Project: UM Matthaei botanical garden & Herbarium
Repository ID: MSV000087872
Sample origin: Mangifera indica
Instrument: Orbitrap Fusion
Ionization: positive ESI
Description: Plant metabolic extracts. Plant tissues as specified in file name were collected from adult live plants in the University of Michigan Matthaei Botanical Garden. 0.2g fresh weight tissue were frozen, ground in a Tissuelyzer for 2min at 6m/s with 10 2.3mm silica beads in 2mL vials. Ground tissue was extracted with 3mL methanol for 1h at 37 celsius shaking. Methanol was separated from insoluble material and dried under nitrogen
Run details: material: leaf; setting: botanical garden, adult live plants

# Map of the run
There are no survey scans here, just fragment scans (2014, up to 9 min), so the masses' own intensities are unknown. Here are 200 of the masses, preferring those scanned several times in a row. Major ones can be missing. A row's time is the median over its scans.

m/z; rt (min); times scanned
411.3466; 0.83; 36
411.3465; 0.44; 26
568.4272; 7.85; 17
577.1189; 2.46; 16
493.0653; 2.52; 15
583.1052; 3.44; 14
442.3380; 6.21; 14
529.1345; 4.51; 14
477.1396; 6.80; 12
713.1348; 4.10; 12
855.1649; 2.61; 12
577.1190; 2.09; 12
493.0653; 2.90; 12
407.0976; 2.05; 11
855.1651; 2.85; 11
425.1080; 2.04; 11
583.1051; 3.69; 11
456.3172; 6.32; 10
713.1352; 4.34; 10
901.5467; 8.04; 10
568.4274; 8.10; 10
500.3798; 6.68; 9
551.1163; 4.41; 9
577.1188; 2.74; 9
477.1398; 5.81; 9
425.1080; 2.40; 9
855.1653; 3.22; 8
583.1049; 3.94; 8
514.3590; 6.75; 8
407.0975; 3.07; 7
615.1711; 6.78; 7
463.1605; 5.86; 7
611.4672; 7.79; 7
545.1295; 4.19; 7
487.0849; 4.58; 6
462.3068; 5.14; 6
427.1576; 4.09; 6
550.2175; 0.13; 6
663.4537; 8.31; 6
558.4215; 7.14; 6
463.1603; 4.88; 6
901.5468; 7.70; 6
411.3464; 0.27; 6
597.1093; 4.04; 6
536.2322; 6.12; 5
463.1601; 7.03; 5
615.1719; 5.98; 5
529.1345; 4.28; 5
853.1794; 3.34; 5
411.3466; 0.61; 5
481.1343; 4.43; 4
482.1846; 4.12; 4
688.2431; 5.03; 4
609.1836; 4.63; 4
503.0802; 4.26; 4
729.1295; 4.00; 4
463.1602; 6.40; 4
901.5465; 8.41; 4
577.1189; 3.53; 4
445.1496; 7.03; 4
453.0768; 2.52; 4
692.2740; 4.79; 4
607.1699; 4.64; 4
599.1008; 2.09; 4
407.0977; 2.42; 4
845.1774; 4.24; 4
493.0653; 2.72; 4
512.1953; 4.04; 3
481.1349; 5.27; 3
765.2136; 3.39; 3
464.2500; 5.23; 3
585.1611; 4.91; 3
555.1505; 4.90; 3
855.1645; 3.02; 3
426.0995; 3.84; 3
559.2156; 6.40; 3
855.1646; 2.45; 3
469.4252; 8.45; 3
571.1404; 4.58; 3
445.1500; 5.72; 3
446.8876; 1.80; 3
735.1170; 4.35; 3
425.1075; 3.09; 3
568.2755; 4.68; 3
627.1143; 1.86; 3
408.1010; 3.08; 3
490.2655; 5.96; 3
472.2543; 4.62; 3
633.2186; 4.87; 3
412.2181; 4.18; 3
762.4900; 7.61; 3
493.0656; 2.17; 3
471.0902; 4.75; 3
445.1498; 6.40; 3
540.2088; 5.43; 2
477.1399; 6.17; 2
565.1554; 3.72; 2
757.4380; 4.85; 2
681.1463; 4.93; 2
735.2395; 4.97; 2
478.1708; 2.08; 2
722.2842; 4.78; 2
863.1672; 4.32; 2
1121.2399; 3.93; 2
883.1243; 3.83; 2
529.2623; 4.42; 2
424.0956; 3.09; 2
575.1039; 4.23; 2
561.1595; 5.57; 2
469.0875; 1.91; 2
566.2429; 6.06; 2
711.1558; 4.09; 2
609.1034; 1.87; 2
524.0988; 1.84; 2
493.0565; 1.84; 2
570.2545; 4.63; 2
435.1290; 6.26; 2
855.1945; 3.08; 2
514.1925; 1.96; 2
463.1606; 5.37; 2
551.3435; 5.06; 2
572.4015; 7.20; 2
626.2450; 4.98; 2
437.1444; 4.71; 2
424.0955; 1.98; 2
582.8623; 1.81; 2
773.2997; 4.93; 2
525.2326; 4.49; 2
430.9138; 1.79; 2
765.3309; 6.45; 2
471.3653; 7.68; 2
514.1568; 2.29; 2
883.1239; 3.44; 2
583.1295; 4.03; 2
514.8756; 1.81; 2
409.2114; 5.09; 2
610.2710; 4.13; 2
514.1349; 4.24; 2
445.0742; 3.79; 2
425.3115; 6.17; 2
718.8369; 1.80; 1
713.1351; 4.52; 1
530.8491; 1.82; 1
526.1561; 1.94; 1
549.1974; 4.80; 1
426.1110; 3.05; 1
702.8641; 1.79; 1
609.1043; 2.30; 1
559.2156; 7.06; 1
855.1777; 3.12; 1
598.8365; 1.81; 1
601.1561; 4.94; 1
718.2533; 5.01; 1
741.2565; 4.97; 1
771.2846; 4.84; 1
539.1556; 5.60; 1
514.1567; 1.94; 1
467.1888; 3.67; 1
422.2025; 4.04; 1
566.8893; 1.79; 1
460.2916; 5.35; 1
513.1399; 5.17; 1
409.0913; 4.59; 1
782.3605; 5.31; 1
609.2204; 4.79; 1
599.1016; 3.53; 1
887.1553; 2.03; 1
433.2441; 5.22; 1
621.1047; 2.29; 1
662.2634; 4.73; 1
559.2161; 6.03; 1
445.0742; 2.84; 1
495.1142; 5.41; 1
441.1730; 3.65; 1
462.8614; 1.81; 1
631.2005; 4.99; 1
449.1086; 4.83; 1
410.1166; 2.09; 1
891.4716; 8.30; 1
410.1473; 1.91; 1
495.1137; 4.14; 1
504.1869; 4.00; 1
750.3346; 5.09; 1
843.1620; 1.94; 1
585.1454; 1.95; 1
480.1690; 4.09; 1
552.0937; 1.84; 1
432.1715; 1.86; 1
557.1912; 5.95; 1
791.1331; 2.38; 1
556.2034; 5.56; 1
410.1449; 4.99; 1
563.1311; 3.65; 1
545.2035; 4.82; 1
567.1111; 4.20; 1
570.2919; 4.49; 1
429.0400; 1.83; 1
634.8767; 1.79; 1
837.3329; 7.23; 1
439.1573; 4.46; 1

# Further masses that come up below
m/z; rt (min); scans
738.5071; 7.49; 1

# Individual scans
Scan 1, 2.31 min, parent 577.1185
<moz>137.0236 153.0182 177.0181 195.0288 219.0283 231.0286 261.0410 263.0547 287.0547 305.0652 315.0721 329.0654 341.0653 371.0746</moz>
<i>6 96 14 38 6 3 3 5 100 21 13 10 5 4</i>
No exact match. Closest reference: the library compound, O=C(OC1C(c2c(O)cc(O)c(C(=O)c3ccc(O)cc3)c2O)OC(CO)C(O)C1O)c1cc(O)c(O)c(O)c1 ([M+H]+ 561.1239), shifted by +15.9949 (+O). Formula C26H24O15, [M+H]+. Probably an extra oxygen (hydroxylated or oxidized form); the site is not known. The link is tentative.
Fragment ions:
  m/z 137.0236 C7H5O3+
  m/z 153.0182 C7H5O4+
  m/z 177.0181 C9H5O4+
  m/z 195.0288 C9H7O5+
  m/z 219.0283 C11H7O5+
  m/z 231.0286 C12H7O5+
  m/z 263.0547 C13H11O6+
  m/z 287.0547 C15H11O6+
  m/z 305.0652 C15H13O7+
  m/z 315.0721 C13H15O9+
  m/z 329.0654 C17H13O7+
  m/z 341.0653 C18H13O7+
  m/z 371.0746 C19H15O8+

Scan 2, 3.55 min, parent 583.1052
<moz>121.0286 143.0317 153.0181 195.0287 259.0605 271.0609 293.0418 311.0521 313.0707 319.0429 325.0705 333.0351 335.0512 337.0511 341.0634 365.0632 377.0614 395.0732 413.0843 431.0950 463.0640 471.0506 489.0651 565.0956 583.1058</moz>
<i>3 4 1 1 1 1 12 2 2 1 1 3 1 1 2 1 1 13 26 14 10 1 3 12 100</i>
C26H24O14, [M+Na]+, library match (level 2). SMILES O=C(OC1C(c2c(O)cc(O)c(C(=O)c3ccc(O)cc3)c2O)OC(CO)C(O)C1O)c1cc(O)c(O)c(O)c1 Stereochemistry is not determined. (Organooxygen compounds).
Fragment ions:
  m/z 121.0286 C7H5O2+ (piece *C(=O)c1ccc(O)cc1)
  m/z 143.0317 C4H8NaO4+
  m/z 153.0181 C7H5O4+ (piece *C(=O)c1cc(O)c(O)c(O)c1)
  m/z 195.0287 C9H7O5+
  m/z 271.0609 C15H11O5+
  m/z 293.0418 C15H10NaO5+
  m/z 311.0521 C15H12NaO6+
  m/z 313.0707 C17H13O6+
  m/z 319.0429 C13H12NaO8+
  m/z 335.0512 C17H12NaO6+
  m/z 341.0634 C16H14NaO7+
  m/z 365.0632 C18H14NaO7+
  m/z 395.0732 C19H16NaO8+
  m/z 413.0843 C19H18NaO9+
  m/z 431.0950 C19H20NaO10+
  m/z 565.0956 C26H22NaO13+
  m/z 583.1058 precursor

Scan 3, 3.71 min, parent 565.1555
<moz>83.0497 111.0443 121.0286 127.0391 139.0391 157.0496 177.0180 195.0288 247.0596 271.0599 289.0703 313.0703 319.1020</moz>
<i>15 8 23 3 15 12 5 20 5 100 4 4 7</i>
Likely Apiin, O=c1cc(-c2ccc(O)cc2)oc2cc(OC3OC(CO)C(O)C(O)C3OC3OCC(O)(CO)C3O)cc(O)c12 or a close isomer (C26H28O14, [M+H]+). Confidence 0.73.
Fragment ions:
  m/z 83.0497 C5H7O+
  m/z 111.0443 C6H7O2+
  m/z 121.0286 C7H5O2+
  m/z 139.0391 C7H7O3+
  m/z 157.0496 C7H9O4+
  m/z 177.0180 C9H5O4+
  m/z 195.0288 C9H7O5+
  m/z 247.0596 C13H11O5+
  m/z 271.0599 C15H11O5+
  m/z 289.0703 C15H13O6+
  m/z 313.0703 C17H13O6+
  m/z 319.1020 C13H19O9+
Possible structures for C26H28O14 [M+H]+ (probability):
  Apiin, O=c1cc(-c2ccc(O)cc2)oc2cc(OC3OC(CO)C(O)C(O)C3OC3OCC(O)(CO)C3O)cc(O)c12, p=28%
  something else, p=72%

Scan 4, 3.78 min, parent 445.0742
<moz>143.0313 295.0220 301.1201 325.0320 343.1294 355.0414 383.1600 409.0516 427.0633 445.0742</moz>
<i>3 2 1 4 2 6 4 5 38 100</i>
Likely Mangiferin, O=c1c2cc(O)c(O)cc2oc2cc(O)c(C3OC(CO)C(O)C(O)C3O)c(O)c12 or a close isomer (C19H18O11, [M+Na]+). This scan alone may not settle the call. Confidence 0.71.
Fragment ions:
  m/z 143.0313 C4H8NaO4+
  m/z 295.0220 C14H8NaO6+
  m/z 325.0320 C15H10NaO7+
  m/z 355.0414 C16H12NaO8+
  m/z 427.0633 C19H16NaO10+
  m/z 445.0742 precursor
Possible structures for C19H18O11 [M+Na]+ (probability):
  Mangiferin, O=c1c2cc(O)c(O)cc2oc2cc(O)c(C3OC(CO)C(O)C(O)C3O)c(O)c12, p=27%
  Isomangiferin, O=c1c2cc(O)c(O)cc2oc2c(C3OC(CO)C(O)C(O)C3O)c(O)cc(O)c12, p=5%
  O=c1c2c(O)cc(O)cc2oc2cc(O)c(C3OC(CO)C(O)C(O)C3O)c(O)c12, p=3%
  something else, p=65%

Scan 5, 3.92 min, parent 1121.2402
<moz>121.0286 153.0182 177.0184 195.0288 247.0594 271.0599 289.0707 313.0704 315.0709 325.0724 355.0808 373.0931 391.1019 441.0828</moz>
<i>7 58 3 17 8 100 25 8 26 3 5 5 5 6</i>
Likely O=C(OC1C(c2c(O)cc(O)c(C(=O)c3ccc(O)cc3)c2O)OC(CO)C(O)C1O)c1cc(O)c(O)c(O)c1 or a close isomer (C26H24O14, [2M+H]+). Confidence 0.88. Likely class: Organooxygen compounds. Another ion of the same compound would help confirm this.
Fragment ions:
  m/z 121.0286 C7H5O2+
  m/z 153.0182 C7H5O4+
  m/z 195.0288 C9H7O5+
  m/z 247.0594 C13H11O5+
  m/z 271.0599 C15H11O5+
  m/z 289.0707 C15H13O6+
  m/z 313.0704 C17H13O6+
  m/z 315.0709 C13H15O9+
  m/z 355.0808 C19H15O7+
  m/z 373.0931 C19H17O8+
  m/z 391.1019 C19H19O9+
  m/z 441.0828 C22H17O10+

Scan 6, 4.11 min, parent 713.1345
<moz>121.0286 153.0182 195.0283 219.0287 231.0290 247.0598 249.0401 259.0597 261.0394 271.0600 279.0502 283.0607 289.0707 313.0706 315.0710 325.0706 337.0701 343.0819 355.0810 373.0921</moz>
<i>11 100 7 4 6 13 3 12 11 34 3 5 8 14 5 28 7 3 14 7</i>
[M+H]+ of C33H28O18; a weak lead is O=C(OC1C(c2c(O)cc(O)c(C(=O)c3ccc(O)cc3)c2O)OC(CO)C(O)C1OC(=O)c1cc(O)c(O)c(O)c1)c1cc(O)c(O)c(O)c1 or something close to it. Confidence 0.52. Likely class: Organooxygen compounds.
Fragment ions:
  m/z 121.0286 C7H5O2+
  m/z 153.0182 C7H5O4+
  m/z 195.0283 C9H7O5+
  m/z 219.0287 C11H7O5+
  m/z 231.0290 C12H7O5+
  m/z 247.0598 C13H11O5+
  m/z 259.0597 C14H11O5+
  m/z 261.0394 C13H9O6+
  m/z 271.0600 C15H11O5+
  m/z 283.0607 C16H11O5+
  m/z 289.0707 C15H13O6+
  m/z 313.0706 C17H13O6+
  m/z 315.0710 C13H15O9+
  m/z 325.0706 C18H13O6+
  m/z 337.0701 C19H13O6+
  m/z 355.0810 C19H15O7+
  m/z 373.0921 C19H17O8+

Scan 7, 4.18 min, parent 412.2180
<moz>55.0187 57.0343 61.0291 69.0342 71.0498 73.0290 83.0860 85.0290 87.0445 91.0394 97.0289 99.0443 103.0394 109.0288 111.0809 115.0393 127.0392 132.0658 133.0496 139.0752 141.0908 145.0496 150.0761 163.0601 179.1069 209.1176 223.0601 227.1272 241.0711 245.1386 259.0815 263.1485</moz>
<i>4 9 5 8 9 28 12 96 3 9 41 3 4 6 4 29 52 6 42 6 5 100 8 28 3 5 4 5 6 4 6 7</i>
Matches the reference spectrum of 3-Hexenylvicianoside. Formula C17H30O10, ion [M+NH4]+, structure CCC=CCCOC1OC(COC2OCC(O)C(O)C2O)C(O)C(O)C1O. Stereochemistry is not determined. Class: Fatty Acyls.
Fragment ions:
  m/z 57.0343 C3H5O+
  m/z 61.0291 C2H5O2+
  m/z 69.0342 C4H5O+
  m/z 71.0498 C4H7O+
  m/z 73.0290 C3H5O2+
  m/z 83.0860 C6H11+
  m/z 85.0290 C4H5O2+
  m/z 91.0394 C3H7O3+
  m/z 97.0289 C5H5O2+
  m/z 99.0443 C5H7O2+
  m/z 103.0394 C4H7O3+
  m/z 109.0288 C6H5O2+
  m/z 111.0809 C7H11O+
  m/z 115.0393 C5H7O3+
  m/z 127.0392 C6H7O3+
  m/z 133.0496 C5H9O4+
  m/z 139.0752 C8H11O2+
  m/z 141.0908 C8H13O2+
  m/z 145.0496 C6H9O4+
  m/z 150.0761 C5H12NO4+
  m/z 163.0601 C6H11O5+
  m/z 179.1069 C11H15O2+
  m/z 209.1176 C12H17O3+
  m/z 223.0601 C11H11O5+
  m/z 245.1386 C12H21O5+
  m/z 263.1485 C12H23O6+

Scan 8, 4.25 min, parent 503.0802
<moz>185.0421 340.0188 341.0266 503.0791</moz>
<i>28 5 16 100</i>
[M+Na]+ of C21H20O13; a weak lead is Myricetin-3-O-galactoside, O=c1c(OC2OC(CO)C(O)C(O)C2O)c(-c2cc(O)c(O)c(O)c2)oc2cc(O)cc(O)c12 or something close to it. Confidence 0.65. Likely class: Flavonoids.
Fragment ions:
  m/z 185.0421 C6H10NaO5+
  m/z 340.0188 C15H9NaO8+•
  m/z 341.0266 C15H10NaO8+
  m/z 503.0791 precursor

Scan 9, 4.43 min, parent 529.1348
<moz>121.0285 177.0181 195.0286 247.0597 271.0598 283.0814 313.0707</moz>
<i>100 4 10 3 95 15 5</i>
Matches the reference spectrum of 3-[2-O-(4-Hydroxybenzoyl)-beta-D-glucopyranosyl]-2,4,4',6-tetrahydroxybenzophenone. Formula C26H24O12, ion [M+H]+, structure O=C(OC1C(c2c(O)cc(O)c(C(=O)c3ccc(O)cc3)c2O)OC(CO)C(O)C1O)c1ccc(O)cc1. Isomers are not excluded. (Organic oxygen compounds / Organooxygen compounds).
Fragment ions:
  m/z 121.0285 C7H5O2+ (piece *C(=O)c1ccc(O)cc1)
  m/z 177.0181 C9H5O4+
  m/z 195.0286 C9H7O5+
  m/z 247.0597 C13H11O5+ (piece *c1c(O)cc(O)c(C(=O)c2ccc(O)cc2)c1O)
  m/z 271.0598 C15H11O5+
  m/z 283.0814 C13H15O7+ (piece *C1OC(CO)C(O)C(O)C1OC(=O)c1ccc(O)cc1)
  m/z 313.0707 C17H13O6+

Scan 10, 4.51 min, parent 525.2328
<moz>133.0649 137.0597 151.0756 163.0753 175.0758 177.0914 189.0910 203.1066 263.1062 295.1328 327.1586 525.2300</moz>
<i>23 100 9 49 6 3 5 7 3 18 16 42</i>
[M+H]+ of C26H36O11; a weak lead is Secoisolariciresinol monoglucoside, COc1cc(CC(CO)C(COC2OC(CO)C(O)C(O)C2O)Cc2ccc(O)c(OC)c2)ccc1O or something close to it. Confidence 0.50. Likely class: Lignan glycosides.
Fragment ions:
  m/z 133.0649 C9H9O+
  m/z 137.0597 C8H9O2+
  m/z 151.0756 C9H11O2+
  m/z 163.0753 C10H11O2+
  m/z 175.0758 C11H11O2+
  m/z 189.0910 C12H13O2+
  m/z 203.1066 C13H15O2+
  m/z 327.1586 C20H23O4+
  m/z 525.2300 precursor
Possible structures for C26H36O11 [M+H]+ (probability):
  Secoisolariciresinol monoglucoside, COc1cc(CC(CO)C(COC2OC(CO)C(O)C(O)C2O)Cc2ccc(O)c(OC)c2)ccc1O, p=27%
  something else, p=73%

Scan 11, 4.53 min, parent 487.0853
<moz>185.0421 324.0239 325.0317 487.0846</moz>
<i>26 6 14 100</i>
[M+Na]+ of C21H20O12; a weak lead is Hyperoside, O=c1c(OC2OC(CO)C(O)C(O)C2O)c(-c2ccc(O)c(O)c2)oc2cc(O)cc(O)c12 or something close to it. Confidence 0.65. Likely class: Flavonoids.
Fragment ions:
  m/z 185.0421 C6H10NaO5+
  m/z 324.0239 C15H9NaO7+•
  m/z 325.0317 C15H10NaO7+
  m/z 487.0846 precursor

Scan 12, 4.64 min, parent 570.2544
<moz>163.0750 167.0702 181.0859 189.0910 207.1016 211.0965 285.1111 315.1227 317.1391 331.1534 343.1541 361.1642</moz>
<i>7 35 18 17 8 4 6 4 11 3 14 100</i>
[M+NH4]+ of C27H36O12; a weak lead is COc1cc(C2Oc3c(OC)cc(CCCO)cc3C2COC2OC(CO)C(O)C(O)C2O)cc(OC)c1O or something close to it. Confidence 0.52. Likely class: 2-arylbenzofuran flavonoids.
Fragment ions:
  m/z 163.0750 C10H11O2+
  m/z 167.0702 C9H11O3+
  m/z 181.0859 C10H13O3+
  m/z 189.0910 C12H13O2+
  m/z 207.1016 C12H15O3+
  m/z 285.1111 C17H17O4+
  m/z 317.1391 C18H21O5+
  m/z 343.1541 C20H23O5+
  m/z 361.1642 C20H25O6+

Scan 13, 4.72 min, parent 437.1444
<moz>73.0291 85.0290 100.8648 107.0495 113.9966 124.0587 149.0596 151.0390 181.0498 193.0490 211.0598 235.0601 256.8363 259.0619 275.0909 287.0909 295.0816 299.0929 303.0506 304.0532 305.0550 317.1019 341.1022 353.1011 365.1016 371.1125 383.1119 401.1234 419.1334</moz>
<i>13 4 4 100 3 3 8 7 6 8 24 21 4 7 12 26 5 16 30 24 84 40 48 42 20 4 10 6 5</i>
Likely Nothofagin, O=C(CCc1ccc(O)cc1)c1c(O)cc(O)c(C2OC(CO)C(O)C(O)C2O)c1O or a close isomer (C21H24O10, [M+H]+). Confidence 0.75.
Fragment ions:
  m/z 73.0291 C3H5O2+
  m/z 85.0290 C4H5O2+
  m/z 107.0495 C7H7O+
  m/z 149.0596 C9H9O2+
  m/z 151.0390 C8H7O3+
  m/z 181.0498 C9H9O4+
  m/z 193.0490 C10H9O4+
  m/z 211.0598 C10H11O5+
  m/z 235.0601 C12H11O5+
  m/z 275.0909 C15H15O5+
  m/z 287.0909 C16H15O5+
  m/z 295.0816 C14H15O7+
  m/z 303.0506 C15H11O7+
  m/z 317.1019 C17H17O6+
  m/z 341.1022 C19H17O6+
  m/z 353.1011 C20H17O6+
  m/z 365.1016 C21H17O6+
  m/z 371.1125 C20H19O7+
  m/z 383.1119 C21H19O7+
  m/z 401.1234 C21H21O8+
  m/z 419.1334 C21H23O9+
Possible structures for C21H24O10 [M+H]+ (probability):
  Nothofagin, O=C(CCc1ccc(O)cc1)c1c(O)cc(O)c(C2OC(CO)C(O)C(O)C2O)c1O, p=21%
  Phloridzin, O=C(CCc1ccc(O)cc1)c1c(O)cc(O)cc1OC1OC(CO)C(O)C(O)C1O, p=4%
  something else, p=75%

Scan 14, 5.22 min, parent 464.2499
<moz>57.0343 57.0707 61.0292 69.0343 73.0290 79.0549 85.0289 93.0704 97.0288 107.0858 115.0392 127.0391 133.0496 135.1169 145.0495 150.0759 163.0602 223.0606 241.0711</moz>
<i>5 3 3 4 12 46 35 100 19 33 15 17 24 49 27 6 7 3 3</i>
Level 3: C21H34O10 | [M+NH4]+ | CC1(C)C2CC=C(COC3OC(COC4OCC(O)(CO)C4O)C(O)C(O)C3O)C1C2 or isomer The isomer [(1S,5R)-6,6-Dimethylbicyclo[3.1.1]hept-2-en-2-yl]methyl 6-O-alpha-L-arabinopyranosyl-beta-D-glucopyranoside (CC1(C)C2CC=C(COC3OC(COC4OCC(O)C(O)C4O)C(O)C(O)C3O)C1C2) fits about as well. (Prenol lipids).
Fragment ions:
  m/z 57.0343 C3H5O+
  m/z 57.0707 C4H9+
  m/z 61.0292 C2H5O2+
  m/z 69.0343 C4H5O+
  m/z 73.0290 C3H5O2+
  m/z 79.0549 C6H7+
  m/z 85.0289 C4H5O2+
  m/z 93.0704 C7H9+
  m/z 97.0288 C5H5O2+
  m/z 107.0858 C8H11+
  m/z 115.0392 C5H7O3+
  m/z 127.0391 C6H7O3+
  m/z 133.0496 C5H9O4+
  m/z 135.1169 C10H15+
  m/z 145.0495 C6H9O4+
  m/z 150.0759 C5H12NO4+
  m/z 163.0602 C6H11O5+

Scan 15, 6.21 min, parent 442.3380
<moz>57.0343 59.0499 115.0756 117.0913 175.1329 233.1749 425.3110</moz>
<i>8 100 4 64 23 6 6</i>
Likely PPG (7), CC(O)COC(C)COC(C)COC(C)COC(C)COC(C)COC(C)CO (C21H44O8, [M+NH4]+). Confidence 0.86. Likely class: Organooxygen compounds.
Fragment ions:
  m/z 57.0343 C3H5O+
  m/z 59.0499 C3H7O+
  m/z 115.0756 C6H11O2+
  m/z 117.0913 C6H13O2+
  m/z 175.1329 C9H19O3+
  m/z 233.1749 C12H25O4+
  m/z 425.3110 C21H45O8+
Possible structures for C21H44O8 [M+NH4]+ (probability):
  PPG (7), CC(O)COC(C)COC(C)COC(C)COC(C)COC(C)COC(C)CO, p=86%
  CC(O)COCC(C)OCC(C)OCC(C)OCC(C)OCC(C)OCC(C)O, p=3%
  something else, p=11%

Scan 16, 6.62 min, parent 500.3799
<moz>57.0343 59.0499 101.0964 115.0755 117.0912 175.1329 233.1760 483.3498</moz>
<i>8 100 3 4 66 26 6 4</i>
Likely PPG (8), CC(O)COC(C)COC(C)COC(C)COC(C)COC(C)COC(C)COC(C)CO (C24H50O9, [M+NH4]+). Confidence 0.72. Likely class: Organooxygen compounds.
Fragment ions:
  m/z 57.0343 C3H5O+
  m/z 59.0499 C3H7O+
  m/z 117.0912 C6H13O2+
  m/z 175.1329 C9H19O3+
Possible structures for C24H50O9 [M+NH4]+ (probability):
  PPG (8), CC(O)COC(C)COC(C)COC(C)COC(C)COC(C)COC(C)COC(C)CO, p=72%
  CC(O)COC(C)COC(C)COC(C)COCC(C)OCC(C)OCC(C)OCC(C)O, p=6%
  something else, p=22%

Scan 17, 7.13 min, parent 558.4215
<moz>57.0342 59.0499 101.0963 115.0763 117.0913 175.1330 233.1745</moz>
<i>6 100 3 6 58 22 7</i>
[M+NH4]+ of C27H56O10: PPG (9), CC(O)COC(C)COC(C)COC(C)COC(C)COC(C)COC(C)COC(C)COC(C)CO. Confidence 0.97. Likely class: Organooxygen compounds.
Fragment ions:
  m/z 57.0342 C3H5O+
  m/z 59.0499 C3H7O+
  m/z 115.0763 C6H11O2+
  m/z 117.0913 C6H13O2+
  m/z 175.1330 C9H19O3+
  m/z 233.1745 C12H25O4+
Possible structures for C27H56O10 [M+NH4]+ (probability):
  PPG (9), CC(O)COC(C)COC(C)COC(C)COC(C)COC(C)COC(C)COC(C)COC(C)CO, p=97%
  something else, p=3%

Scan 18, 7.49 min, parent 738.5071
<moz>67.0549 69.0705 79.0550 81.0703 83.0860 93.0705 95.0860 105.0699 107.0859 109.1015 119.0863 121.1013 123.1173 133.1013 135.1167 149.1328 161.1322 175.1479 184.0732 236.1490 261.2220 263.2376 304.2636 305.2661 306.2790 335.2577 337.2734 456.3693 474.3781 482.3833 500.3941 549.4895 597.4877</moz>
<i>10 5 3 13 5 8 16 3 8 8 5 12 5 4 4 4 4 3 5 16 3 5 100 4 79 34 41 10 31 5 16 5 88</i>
Lipid: PE 36:5 (C41H72NO8P, [M+H]+). Only the total of carbons and double bonds is known.
Fragment ions:
  m/z 67.0549 C5H7+
  m/z 69.0705 C5H9+
  m/z 81.0703 C6H9+
  m/z 83.0860 C6H11+
  m/z 93.0705 C7H9+
  m/z 95.0860 C7H11+
  m/z 107.0859 C8H11+
  m/z 109.1015 C8H13+
  m/z 119.0863 C9H11+
  m/z 121.1013 C9H13+
  m/z 123.1173 C9H15+
  m/z 133.1013 C10H13+
  m/z 135.1167 C10H15+
  m/z 236.1490 C10H22NO5+
  m/z 263.2376 C18H31O+
  m/z 304.2636 C20H34NO+
  m/z 306.2790 C20H36NO+
  m/z 335.2577 C21H35O3+
  m/z 337.2734 C21H37O3+
  m/z 456.3693 C26H50NO5+
  m/z 482.3833 C28H52NO5+
  m/z 549.4895 C35H65O4+
  m/z 597.4877 C39H65O4+

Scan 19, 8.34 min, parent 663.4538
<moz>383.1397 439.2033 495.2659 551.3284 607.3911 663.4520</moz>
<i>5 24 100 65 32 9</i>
Level 2: Tris(2,4-di-tert-butylphenyl)phosphate | C42H63O4P | [M+H]+ | CC(C)(C)c1ccc(OP(=O)(Oc2ccc(C(C)(C)C)cc2C(C)(C)C)Oc2ccc(C(C)(C)C)cc2C(C)(C)C)c(C(C)(C)C)c1 No standard was run, so an isomer is possible. Belongs to Organic acids and derivatives / Organic phosphoric acids and derivatives.
Fragment ions:
  m/z 383.1397 C22H24O4P+
  m/z 439.2033 C26H32O4P+
  m/z 495.2659 C30H40O4P+
  m/z 551.3284 C34H48O4P+
  m/z 607.3911 C38H56O4P+
  m/z 663.4520 precursor

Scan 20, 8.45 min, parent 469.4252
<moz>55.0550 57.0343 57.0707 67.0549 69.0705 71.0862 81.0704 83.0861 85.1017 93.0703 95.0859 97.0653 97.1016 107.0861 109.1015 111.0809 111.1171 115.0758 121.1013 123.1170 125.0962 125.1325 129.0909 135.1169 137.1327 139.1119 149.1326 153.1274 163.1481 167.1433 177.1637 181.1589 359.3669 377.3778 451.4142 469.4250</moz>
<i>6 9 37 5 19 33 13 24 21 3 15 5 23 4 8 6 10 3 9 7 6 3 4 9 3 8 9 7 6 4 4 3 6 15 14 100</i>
Likely the lipid MG 26:1 (C29H56O4, [M+H]+). Confidence 0.83.
Fragment ions:
  m/z 55.0550 C4H7+
  m/z 57.0343 C3H5O+
  m/z 57.0707 C4H9+
  m/z 67.0549 C5H7+
  m/z 69.0705 C5H9+
  m/z 71.0862 C5H11+
  m/z 81.0704 C6H9+
  m/z 83.0861 C6H11+
  m/z 85.1017 C6H13+
  m/z 93.0703 C7H9+
  m/z 95.0859 C7H11+
  m/z 97.0653 C6H9O+
  m/z 97.1016 C7H13+
  m/z 107.0861 C8H11+
  m/z 109.1015 C8H13+
  m/z 111.0809 C7H11O+
  m/z 111.1171 C8H15+
  m/z 115.0758 C6H11O2+
  m/z 121.1013 C9H13+
  m/z 123.1170 C9H15+
  m/z 125.0962 C8H13O+
  m/z 125.1325 C9H17+
  m/z 129.0909 C7H13O2+
  m/z 135.1169 C10H15+
  m/z 137.1327 C10H17+
  m/z 139.1119 C9H15O+
  m/z 149.1326 C11H17+
  m/z 153.1274 C10H17O+
  m/z 163.1481 C12H19+
  m/z 167.1433 C11H19O+
  m/z 177.1637 C13H21+
  m/z 181.1589 C12H21O+
  m/z 359.3669 C26H47+
  m/z 377.3778 C26H49O+
  m/z 451.4142 C29H55O3+
  m/z 469.4250 precursor

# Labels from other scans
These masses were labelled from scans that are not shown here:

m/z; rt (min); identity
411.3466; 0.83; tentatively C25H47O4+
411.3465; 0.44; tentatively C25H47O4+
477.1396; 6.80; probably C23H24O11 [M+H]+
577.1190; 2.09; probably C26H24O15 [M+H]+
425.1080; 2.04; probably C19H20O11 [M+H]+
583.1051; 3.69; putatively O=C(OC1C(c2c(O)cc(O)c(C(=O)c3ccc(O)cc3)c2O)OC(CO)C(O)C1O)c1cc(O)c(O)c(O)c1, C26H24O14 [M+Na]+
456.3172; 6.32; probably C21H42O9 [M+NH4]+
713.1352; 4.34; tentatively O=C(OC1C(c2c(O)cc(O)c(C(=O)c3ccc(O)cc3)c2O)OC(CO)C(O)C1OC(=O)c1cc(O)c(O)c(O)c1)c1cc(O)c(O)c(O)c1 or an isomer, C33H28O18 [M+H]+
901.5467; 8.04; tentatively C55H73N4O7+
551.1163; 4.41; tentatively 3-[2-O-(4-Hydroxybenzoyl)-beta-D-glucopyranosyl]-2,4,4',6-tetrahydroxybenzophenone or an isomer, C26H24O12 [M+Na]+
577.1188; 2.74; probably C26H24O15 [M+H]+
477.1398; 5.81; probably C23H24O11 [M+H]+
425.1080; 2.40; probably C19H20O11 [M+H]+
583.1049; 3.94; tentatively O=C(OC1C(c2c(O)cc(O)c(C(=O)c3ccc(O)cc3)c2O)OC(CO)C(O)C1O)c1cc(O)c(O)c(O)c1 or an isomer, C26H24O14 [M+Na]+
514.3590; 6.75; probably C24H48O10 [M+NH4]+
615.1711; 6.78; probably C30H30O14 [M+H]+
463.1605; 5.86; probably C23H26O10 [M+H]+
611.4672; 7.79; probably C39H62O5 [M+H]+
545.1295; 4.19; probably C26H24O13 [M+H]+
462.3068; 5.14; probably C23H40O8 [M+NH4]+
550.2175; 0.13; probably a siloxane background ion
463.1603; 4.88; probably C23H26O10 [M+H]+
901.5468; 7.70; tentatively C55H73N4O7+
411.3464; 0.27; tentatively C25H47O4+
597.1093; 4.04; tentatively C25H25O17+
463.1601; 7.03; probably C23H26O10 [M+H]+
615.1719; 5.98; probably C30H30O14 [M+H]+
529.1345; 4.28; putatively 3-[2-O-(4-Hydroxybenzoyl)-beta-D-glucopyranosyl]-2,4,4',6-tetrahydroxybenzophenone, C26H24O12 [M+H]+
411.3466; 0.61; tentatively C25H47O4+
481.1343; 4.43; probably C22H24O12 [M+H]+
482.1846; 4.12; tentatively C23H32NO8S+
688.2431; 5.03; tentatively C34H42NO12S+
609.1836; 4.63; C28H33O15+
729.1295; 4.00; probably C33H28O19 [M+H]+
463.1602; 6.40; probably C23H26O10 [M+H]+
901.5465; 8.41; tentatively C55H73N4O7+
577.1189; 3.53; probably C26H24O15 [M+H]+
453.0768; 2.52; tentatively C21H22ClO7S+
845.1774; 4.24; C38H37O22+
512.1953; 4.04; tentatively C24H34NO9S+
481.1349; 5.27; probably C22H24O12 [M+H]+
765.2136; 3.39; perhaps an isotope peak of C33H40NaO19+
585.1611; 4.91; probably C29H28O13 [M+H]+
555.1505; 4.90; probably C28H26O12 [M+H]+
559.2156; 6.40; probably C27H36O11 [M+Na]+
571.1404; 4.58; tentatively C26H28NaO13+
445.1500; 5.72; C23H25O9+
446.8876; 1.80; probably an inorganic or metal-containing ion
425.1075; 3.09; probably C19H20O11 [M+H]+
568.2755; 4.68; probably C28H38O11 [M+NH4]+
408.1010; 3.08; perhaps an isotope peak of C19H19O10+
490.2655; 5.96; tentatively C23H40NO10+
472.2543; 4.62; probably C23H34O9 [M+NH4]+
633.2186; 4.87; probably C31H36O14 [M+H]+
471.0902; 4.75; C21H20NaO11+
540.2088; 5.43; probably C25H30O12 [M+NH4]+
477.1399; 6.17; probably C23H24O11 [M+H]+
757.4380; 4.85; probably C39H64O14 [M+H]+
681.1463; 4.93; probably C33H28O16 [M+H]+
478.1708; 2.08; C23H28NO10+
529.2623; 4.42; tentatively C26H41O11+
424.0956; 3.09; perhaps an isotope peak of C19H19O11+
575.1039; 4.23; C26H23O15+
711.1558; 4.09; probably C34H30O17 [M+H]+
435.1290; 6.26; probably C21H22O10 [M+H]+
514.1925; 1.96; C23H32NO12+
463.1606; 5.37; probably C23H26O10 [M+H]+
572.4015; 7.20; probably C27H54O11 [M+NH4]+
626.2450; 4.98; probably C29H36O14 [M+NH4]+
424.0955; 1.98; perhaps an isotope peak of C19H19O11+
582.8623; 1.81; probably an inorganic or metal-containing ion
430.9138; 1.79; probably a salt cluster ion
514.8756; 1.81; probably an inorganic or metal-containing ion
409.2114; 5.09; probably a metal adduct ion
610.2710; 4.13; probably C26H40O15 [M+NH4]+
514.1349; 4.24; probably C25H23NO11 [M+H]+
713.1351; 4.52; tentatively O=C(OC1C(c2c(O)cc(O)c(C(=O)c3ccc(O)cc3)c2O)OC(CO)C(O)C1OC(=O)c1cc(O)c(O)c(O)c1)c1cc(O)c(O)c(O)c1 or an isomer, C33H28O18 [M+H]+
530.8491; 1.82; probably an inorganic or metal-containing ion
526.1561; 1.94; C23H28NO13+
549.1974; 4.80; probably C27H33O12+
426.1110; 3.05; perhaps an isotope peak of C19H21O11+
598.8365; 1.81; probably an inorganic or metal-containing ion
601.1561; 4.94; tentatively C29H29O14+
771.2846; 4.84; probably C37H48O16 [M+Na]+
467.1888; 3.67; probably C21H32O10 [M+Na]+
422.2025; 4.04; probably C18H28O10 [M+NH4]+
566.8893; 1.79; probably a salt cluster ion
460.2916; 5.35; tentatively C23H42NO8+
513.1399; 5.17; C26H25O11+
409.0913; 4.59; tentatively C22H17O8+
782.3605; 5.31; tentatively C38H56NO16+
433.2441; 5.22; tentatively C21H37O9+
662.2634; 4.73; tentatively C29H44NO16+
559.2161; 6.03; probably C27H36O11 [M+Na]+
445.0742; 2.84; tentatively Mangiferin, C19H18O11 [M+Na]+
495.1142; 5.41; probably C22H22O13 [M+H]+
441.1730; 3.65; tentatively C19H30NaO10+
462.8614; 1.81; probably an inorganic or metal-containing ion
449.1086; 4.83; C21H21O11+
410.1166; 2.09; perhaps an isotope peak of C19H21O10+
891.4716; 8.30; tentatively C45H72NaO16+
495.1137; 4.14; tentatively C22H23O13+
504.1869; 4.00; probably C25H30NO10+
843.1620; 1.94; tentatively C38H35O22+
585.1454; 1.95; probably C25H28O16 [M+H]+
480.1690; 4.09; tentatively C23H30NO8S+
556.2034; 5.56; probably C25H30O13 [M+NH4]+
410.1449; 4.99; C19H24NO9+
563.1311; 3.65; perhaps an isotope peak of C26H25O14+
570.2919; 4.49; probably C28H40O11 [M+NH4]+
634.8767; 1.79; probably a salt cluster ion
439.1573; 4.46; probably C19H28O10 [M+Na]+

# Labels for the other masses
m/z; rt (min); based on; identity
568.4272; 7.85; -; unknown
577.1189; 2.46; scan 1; probably C26H24O15 [M+H]+
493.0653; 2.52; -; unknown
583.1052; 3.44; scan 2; putatively O=C(OC1C(c2c(O)cc(O)c(C(=O)c3ccc(O)cc3)c2O)OC(CO)C(O)C1O)c1cc(O)c(O)c(O)c1, C26H24O14 [M+Na]+
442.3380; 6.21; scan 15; likely PPG (7), C21H44O8 [M+NH4]+, usually a lab contaminant
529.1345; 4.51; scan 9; putatively 3-[2-O-(4-Hydroxybenzoyl)-beta-D-glucopyranosyl]-2,4,4',6-tetrahydroxybenzophenone, C26H24O12 [M+H]+
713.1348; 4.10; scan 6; tentatively O=C(OC1C(c2c(O)cc(O)c(C(=O)c3ccc(O)cc3)c2O)OC(CO)C(O)C1OC(=O)c1cc(O)c(O)c(O)c1)c1cc(O)c(O)c(O)c1 or an isomer, C33H28O18 [M+H]+
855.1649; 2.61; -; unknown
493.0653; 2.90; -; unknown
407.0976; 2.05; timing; probably [M+H-H2O]+ of the molecule that gives 425.1080 (C19H20O11)
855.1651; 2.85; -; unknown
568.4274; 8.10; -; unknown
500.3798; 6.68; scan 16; likely PPG (8), C24H50O9 [M+NH4]+, usually a lab contaminant
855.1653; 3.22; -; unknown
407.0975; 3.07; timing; probably [M+H-H2O]+ of the molecule that gives 425.1075 (C19H20O11)
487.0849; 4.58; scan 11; tentatively Hyperoside or an isomer, C21H20O12 [M+Na]+
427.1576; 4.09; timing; probably [M+Na]+ of the molecule that gives 422.2025 (C18H28O10)
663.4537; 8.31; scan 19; putatively Tris(2,4-di-tert-butylphenyl)phosphate, C42H63O4P [M+H]+, usually a lab contaminant
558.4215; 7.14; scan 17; PPG (9), C27H56O10 [M+NH4]+, usually a lab contaminant
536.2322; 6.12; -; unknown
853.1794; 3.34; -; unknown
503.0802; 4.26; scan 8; tentatively Myricetin-3-O-galactoside or an isomer, C21H20O13 [M+Na]+
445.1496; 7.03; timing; probably [M+H-H2O]+ of the molecule that gives 463.1601 (C23H26O10)
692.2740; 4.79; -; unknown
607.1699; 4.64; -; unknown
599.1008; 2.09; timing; probably [M+Na]+ of the molecule that gives 577.1190 (C26H24O15)
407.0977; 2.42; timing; probably [M+H-H2O]+ of the molecule that gives 425.1080 (C19H20O11)
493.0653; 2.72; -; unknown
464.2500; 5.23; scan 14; tentatively CC1(C)C2CC=C(COC3OC(COC4OCC(O)(CO)C4O)C(O)C(O)C3O)C1C2 or an isomer, C21H34O10 [M+NH4]+
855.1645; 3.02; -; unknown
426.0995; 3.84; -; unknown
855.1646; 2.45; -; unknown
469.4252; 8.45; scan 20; likely MG 26:1, C29H56O4 [M+H]+
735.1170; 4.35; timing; probably [M+Na]+ of the molecule that gives 713.1352 (C33H28O18)
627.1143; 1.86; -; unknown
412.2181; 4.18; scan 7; putatively 3-Hexenylvicianoside or an isomer, C17H30O10 [M+NH4]+
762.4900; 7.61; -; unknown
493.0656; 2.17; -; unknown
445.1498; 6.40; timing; probably [M+H-H2O]+ of the molecule that gives 463.1602 (C23H26O10)
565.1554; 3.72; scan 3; likely Apiin or an isomer, C26H28O14 [M+H]+
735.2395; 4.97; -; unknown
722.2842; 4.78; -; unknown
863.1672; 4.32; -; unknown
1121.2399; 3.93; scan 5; likely O=C(OC1C(c2c(O)cc(O)c(C(=O)c3ccc(O)cc3)c2O)OC(CO)C(O)C1O)c1cc(O)c(O)c(O)c1 or an isomer, C26H24O14 [2M+H]+
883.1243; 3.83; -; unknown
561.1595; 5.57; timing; probably [M+Na]+ of the molecule that gives 556.2034 (C25H30O13)
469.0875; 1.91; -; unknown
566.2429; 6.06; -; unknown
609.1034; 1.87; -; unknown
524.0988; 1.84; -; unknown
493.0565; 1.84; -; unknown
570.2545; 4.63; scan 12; tentatively COc1cc(C2Oc3c(OC)cc(CCCO)cc3C2COC2OC(CO)C(O)C(O)C2O)cc(OC)c1O or an isomer, C27H36O12 [M+NH4]+
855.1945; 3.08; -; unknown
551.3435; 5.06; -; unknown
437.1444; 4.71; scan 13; likely Nothofagin or an isomer, C21H24O10 [M+H]+
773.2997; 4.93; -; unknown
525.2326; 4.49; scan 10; tentatively Secoisolariciresinol monoglucoside or an isomer, C26H36O11 [M+H]+
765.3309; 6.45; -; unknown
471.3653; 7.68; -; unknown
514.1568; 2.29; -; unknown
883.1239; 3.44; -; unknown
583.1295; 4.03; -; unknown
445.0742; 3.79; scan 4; likely Mangiferin or an isomer, C19H18O11 [M+Na]+
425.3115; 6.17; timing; probably [M+H]+ of the molecule that gives 442.3380 (likely PPG (7)), usually a lab contaminant
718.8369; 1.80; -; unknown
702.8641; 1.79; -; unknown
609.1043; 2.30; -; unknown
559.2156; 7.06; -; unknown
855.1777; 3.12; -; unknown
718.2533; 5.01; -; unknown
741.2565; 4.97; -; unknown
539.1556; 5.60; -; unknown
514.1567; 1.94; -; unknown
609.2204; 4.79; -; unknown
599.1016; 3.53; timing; probably [M+Na]+ of the molecule that gives 577.1189 (C26H24O15)
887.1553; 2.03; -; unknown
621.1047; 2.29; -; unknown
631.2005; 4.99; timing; probably [M+Na]+ of the molecule that gives 626.2450 (C29H36O14)
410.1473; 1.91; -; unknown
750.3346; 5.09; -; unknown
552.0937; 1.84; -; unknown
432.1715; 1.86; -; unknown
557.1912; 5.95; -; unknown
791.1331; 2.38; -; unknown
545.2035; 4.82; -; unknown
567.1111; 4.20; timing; probably [M+Na]+ of the molecule that gives 545.1295 (C26H24O13)
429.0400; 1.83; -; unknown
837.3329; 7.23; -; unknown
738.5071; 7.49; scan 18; PE 36:5, C41H72NO8P [M+H]+

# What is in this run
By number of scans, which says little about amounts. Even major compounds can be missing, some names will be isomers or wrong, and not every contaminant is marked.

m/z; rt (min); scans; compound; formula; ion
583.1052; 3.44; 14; putatively O=C(OC1C(c2c(O)cc(O)c(C(=O)c3ccc(O)cc3)c2O)OC(CO)C(O)C1O)c1cc(O)c(O)c(O)c1; C26H24O14; [M+Na]+
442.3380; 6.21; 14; likely PPG (7), usually a lab contaminant; C21H44O8; [M+NH4]+
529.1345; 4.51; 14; putatively 3-[2-O-(4-Hydroxybenzoyl)-beta-D-glucopyranosyl]-2,4,4',6-tetrahydroxybenzophenone; C26H24O12; [M+H]+
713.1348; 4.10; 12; tentatively O=C(OC1C(c2c(O)cc(O)c(C(=O)c3ccc(O)cc3)c2O)OC(CO)C(O)C1OC(=O)c1cc(O)c(O)c(O)c1)c1cc(O)c(O)c(O)c1 or an isomer; C33H28O18; [M+H]+
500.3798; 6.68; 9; likely PPG (8), usually a lab contaminant; C24H50O9; [M+NH4]+
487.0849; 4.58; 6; tentatively Hyperoside or an isomer; C21H20O12; [M+Na]+
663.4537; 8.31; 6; putatively Tris(2,4-di-tert-butylphenyl)phosphate, usually a lab contaminant; C42H63O4P; [M+H]+
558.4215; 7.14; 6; PPG (9), usually a lab contaminant; C27H56O10; [M+NH4]+
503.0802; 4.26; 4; tentatively Myricetin-3-O-galactoside or an isomer; C21H20O13; [M+Na]+
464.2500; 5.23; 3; tentatively CC1(C)C2CC=C(COC3OC(COC4OCC(O)(CO)C4O)C(O)C(O)C3O)C1C2 or an isomer; C21H34O10; [M+NH4]+
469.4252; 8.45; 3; likely MG 26:1; C29H56O4; [M+H]+
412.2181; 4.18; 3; putatively 3-Hexenylvicianoside or an isomer; C17H30O10; [M+NH4]+
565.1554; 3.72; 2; likely Apiin or an isomer; C26H28O14; [M+H]+
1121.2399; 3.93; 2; likely O=C(OC1C(c2c(O)cc(O)c(C(=O)c3ccc(O)cc3)c2O)OC(CO)C(O)C1O)c1cc(O)c(O)c(O)c1 or an isomer; C26H24O14; [2M+H]+
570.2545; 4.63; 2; tentatively COc1cc(C2Oc3c(OC)cc(CCCO)cc3C2COC2OC(CO)C(O)C(O)C2O)cc(OC)c1O or an isomer; C27H36O12; [M+NH4]+
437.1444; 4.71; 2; likely Nothofagin or an isomer; C21H24O10; [M+H]+
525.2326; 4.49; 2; tentatively Secoisolariciresinol monoglucoside or an isomer; C26H36O11; [M+H]+
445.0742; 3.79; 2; likely Mangiferin or an isomer; C19H18O11; [M+Na]+
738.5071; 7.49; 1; PE 36:5; C41H72NO8P; [M+H]+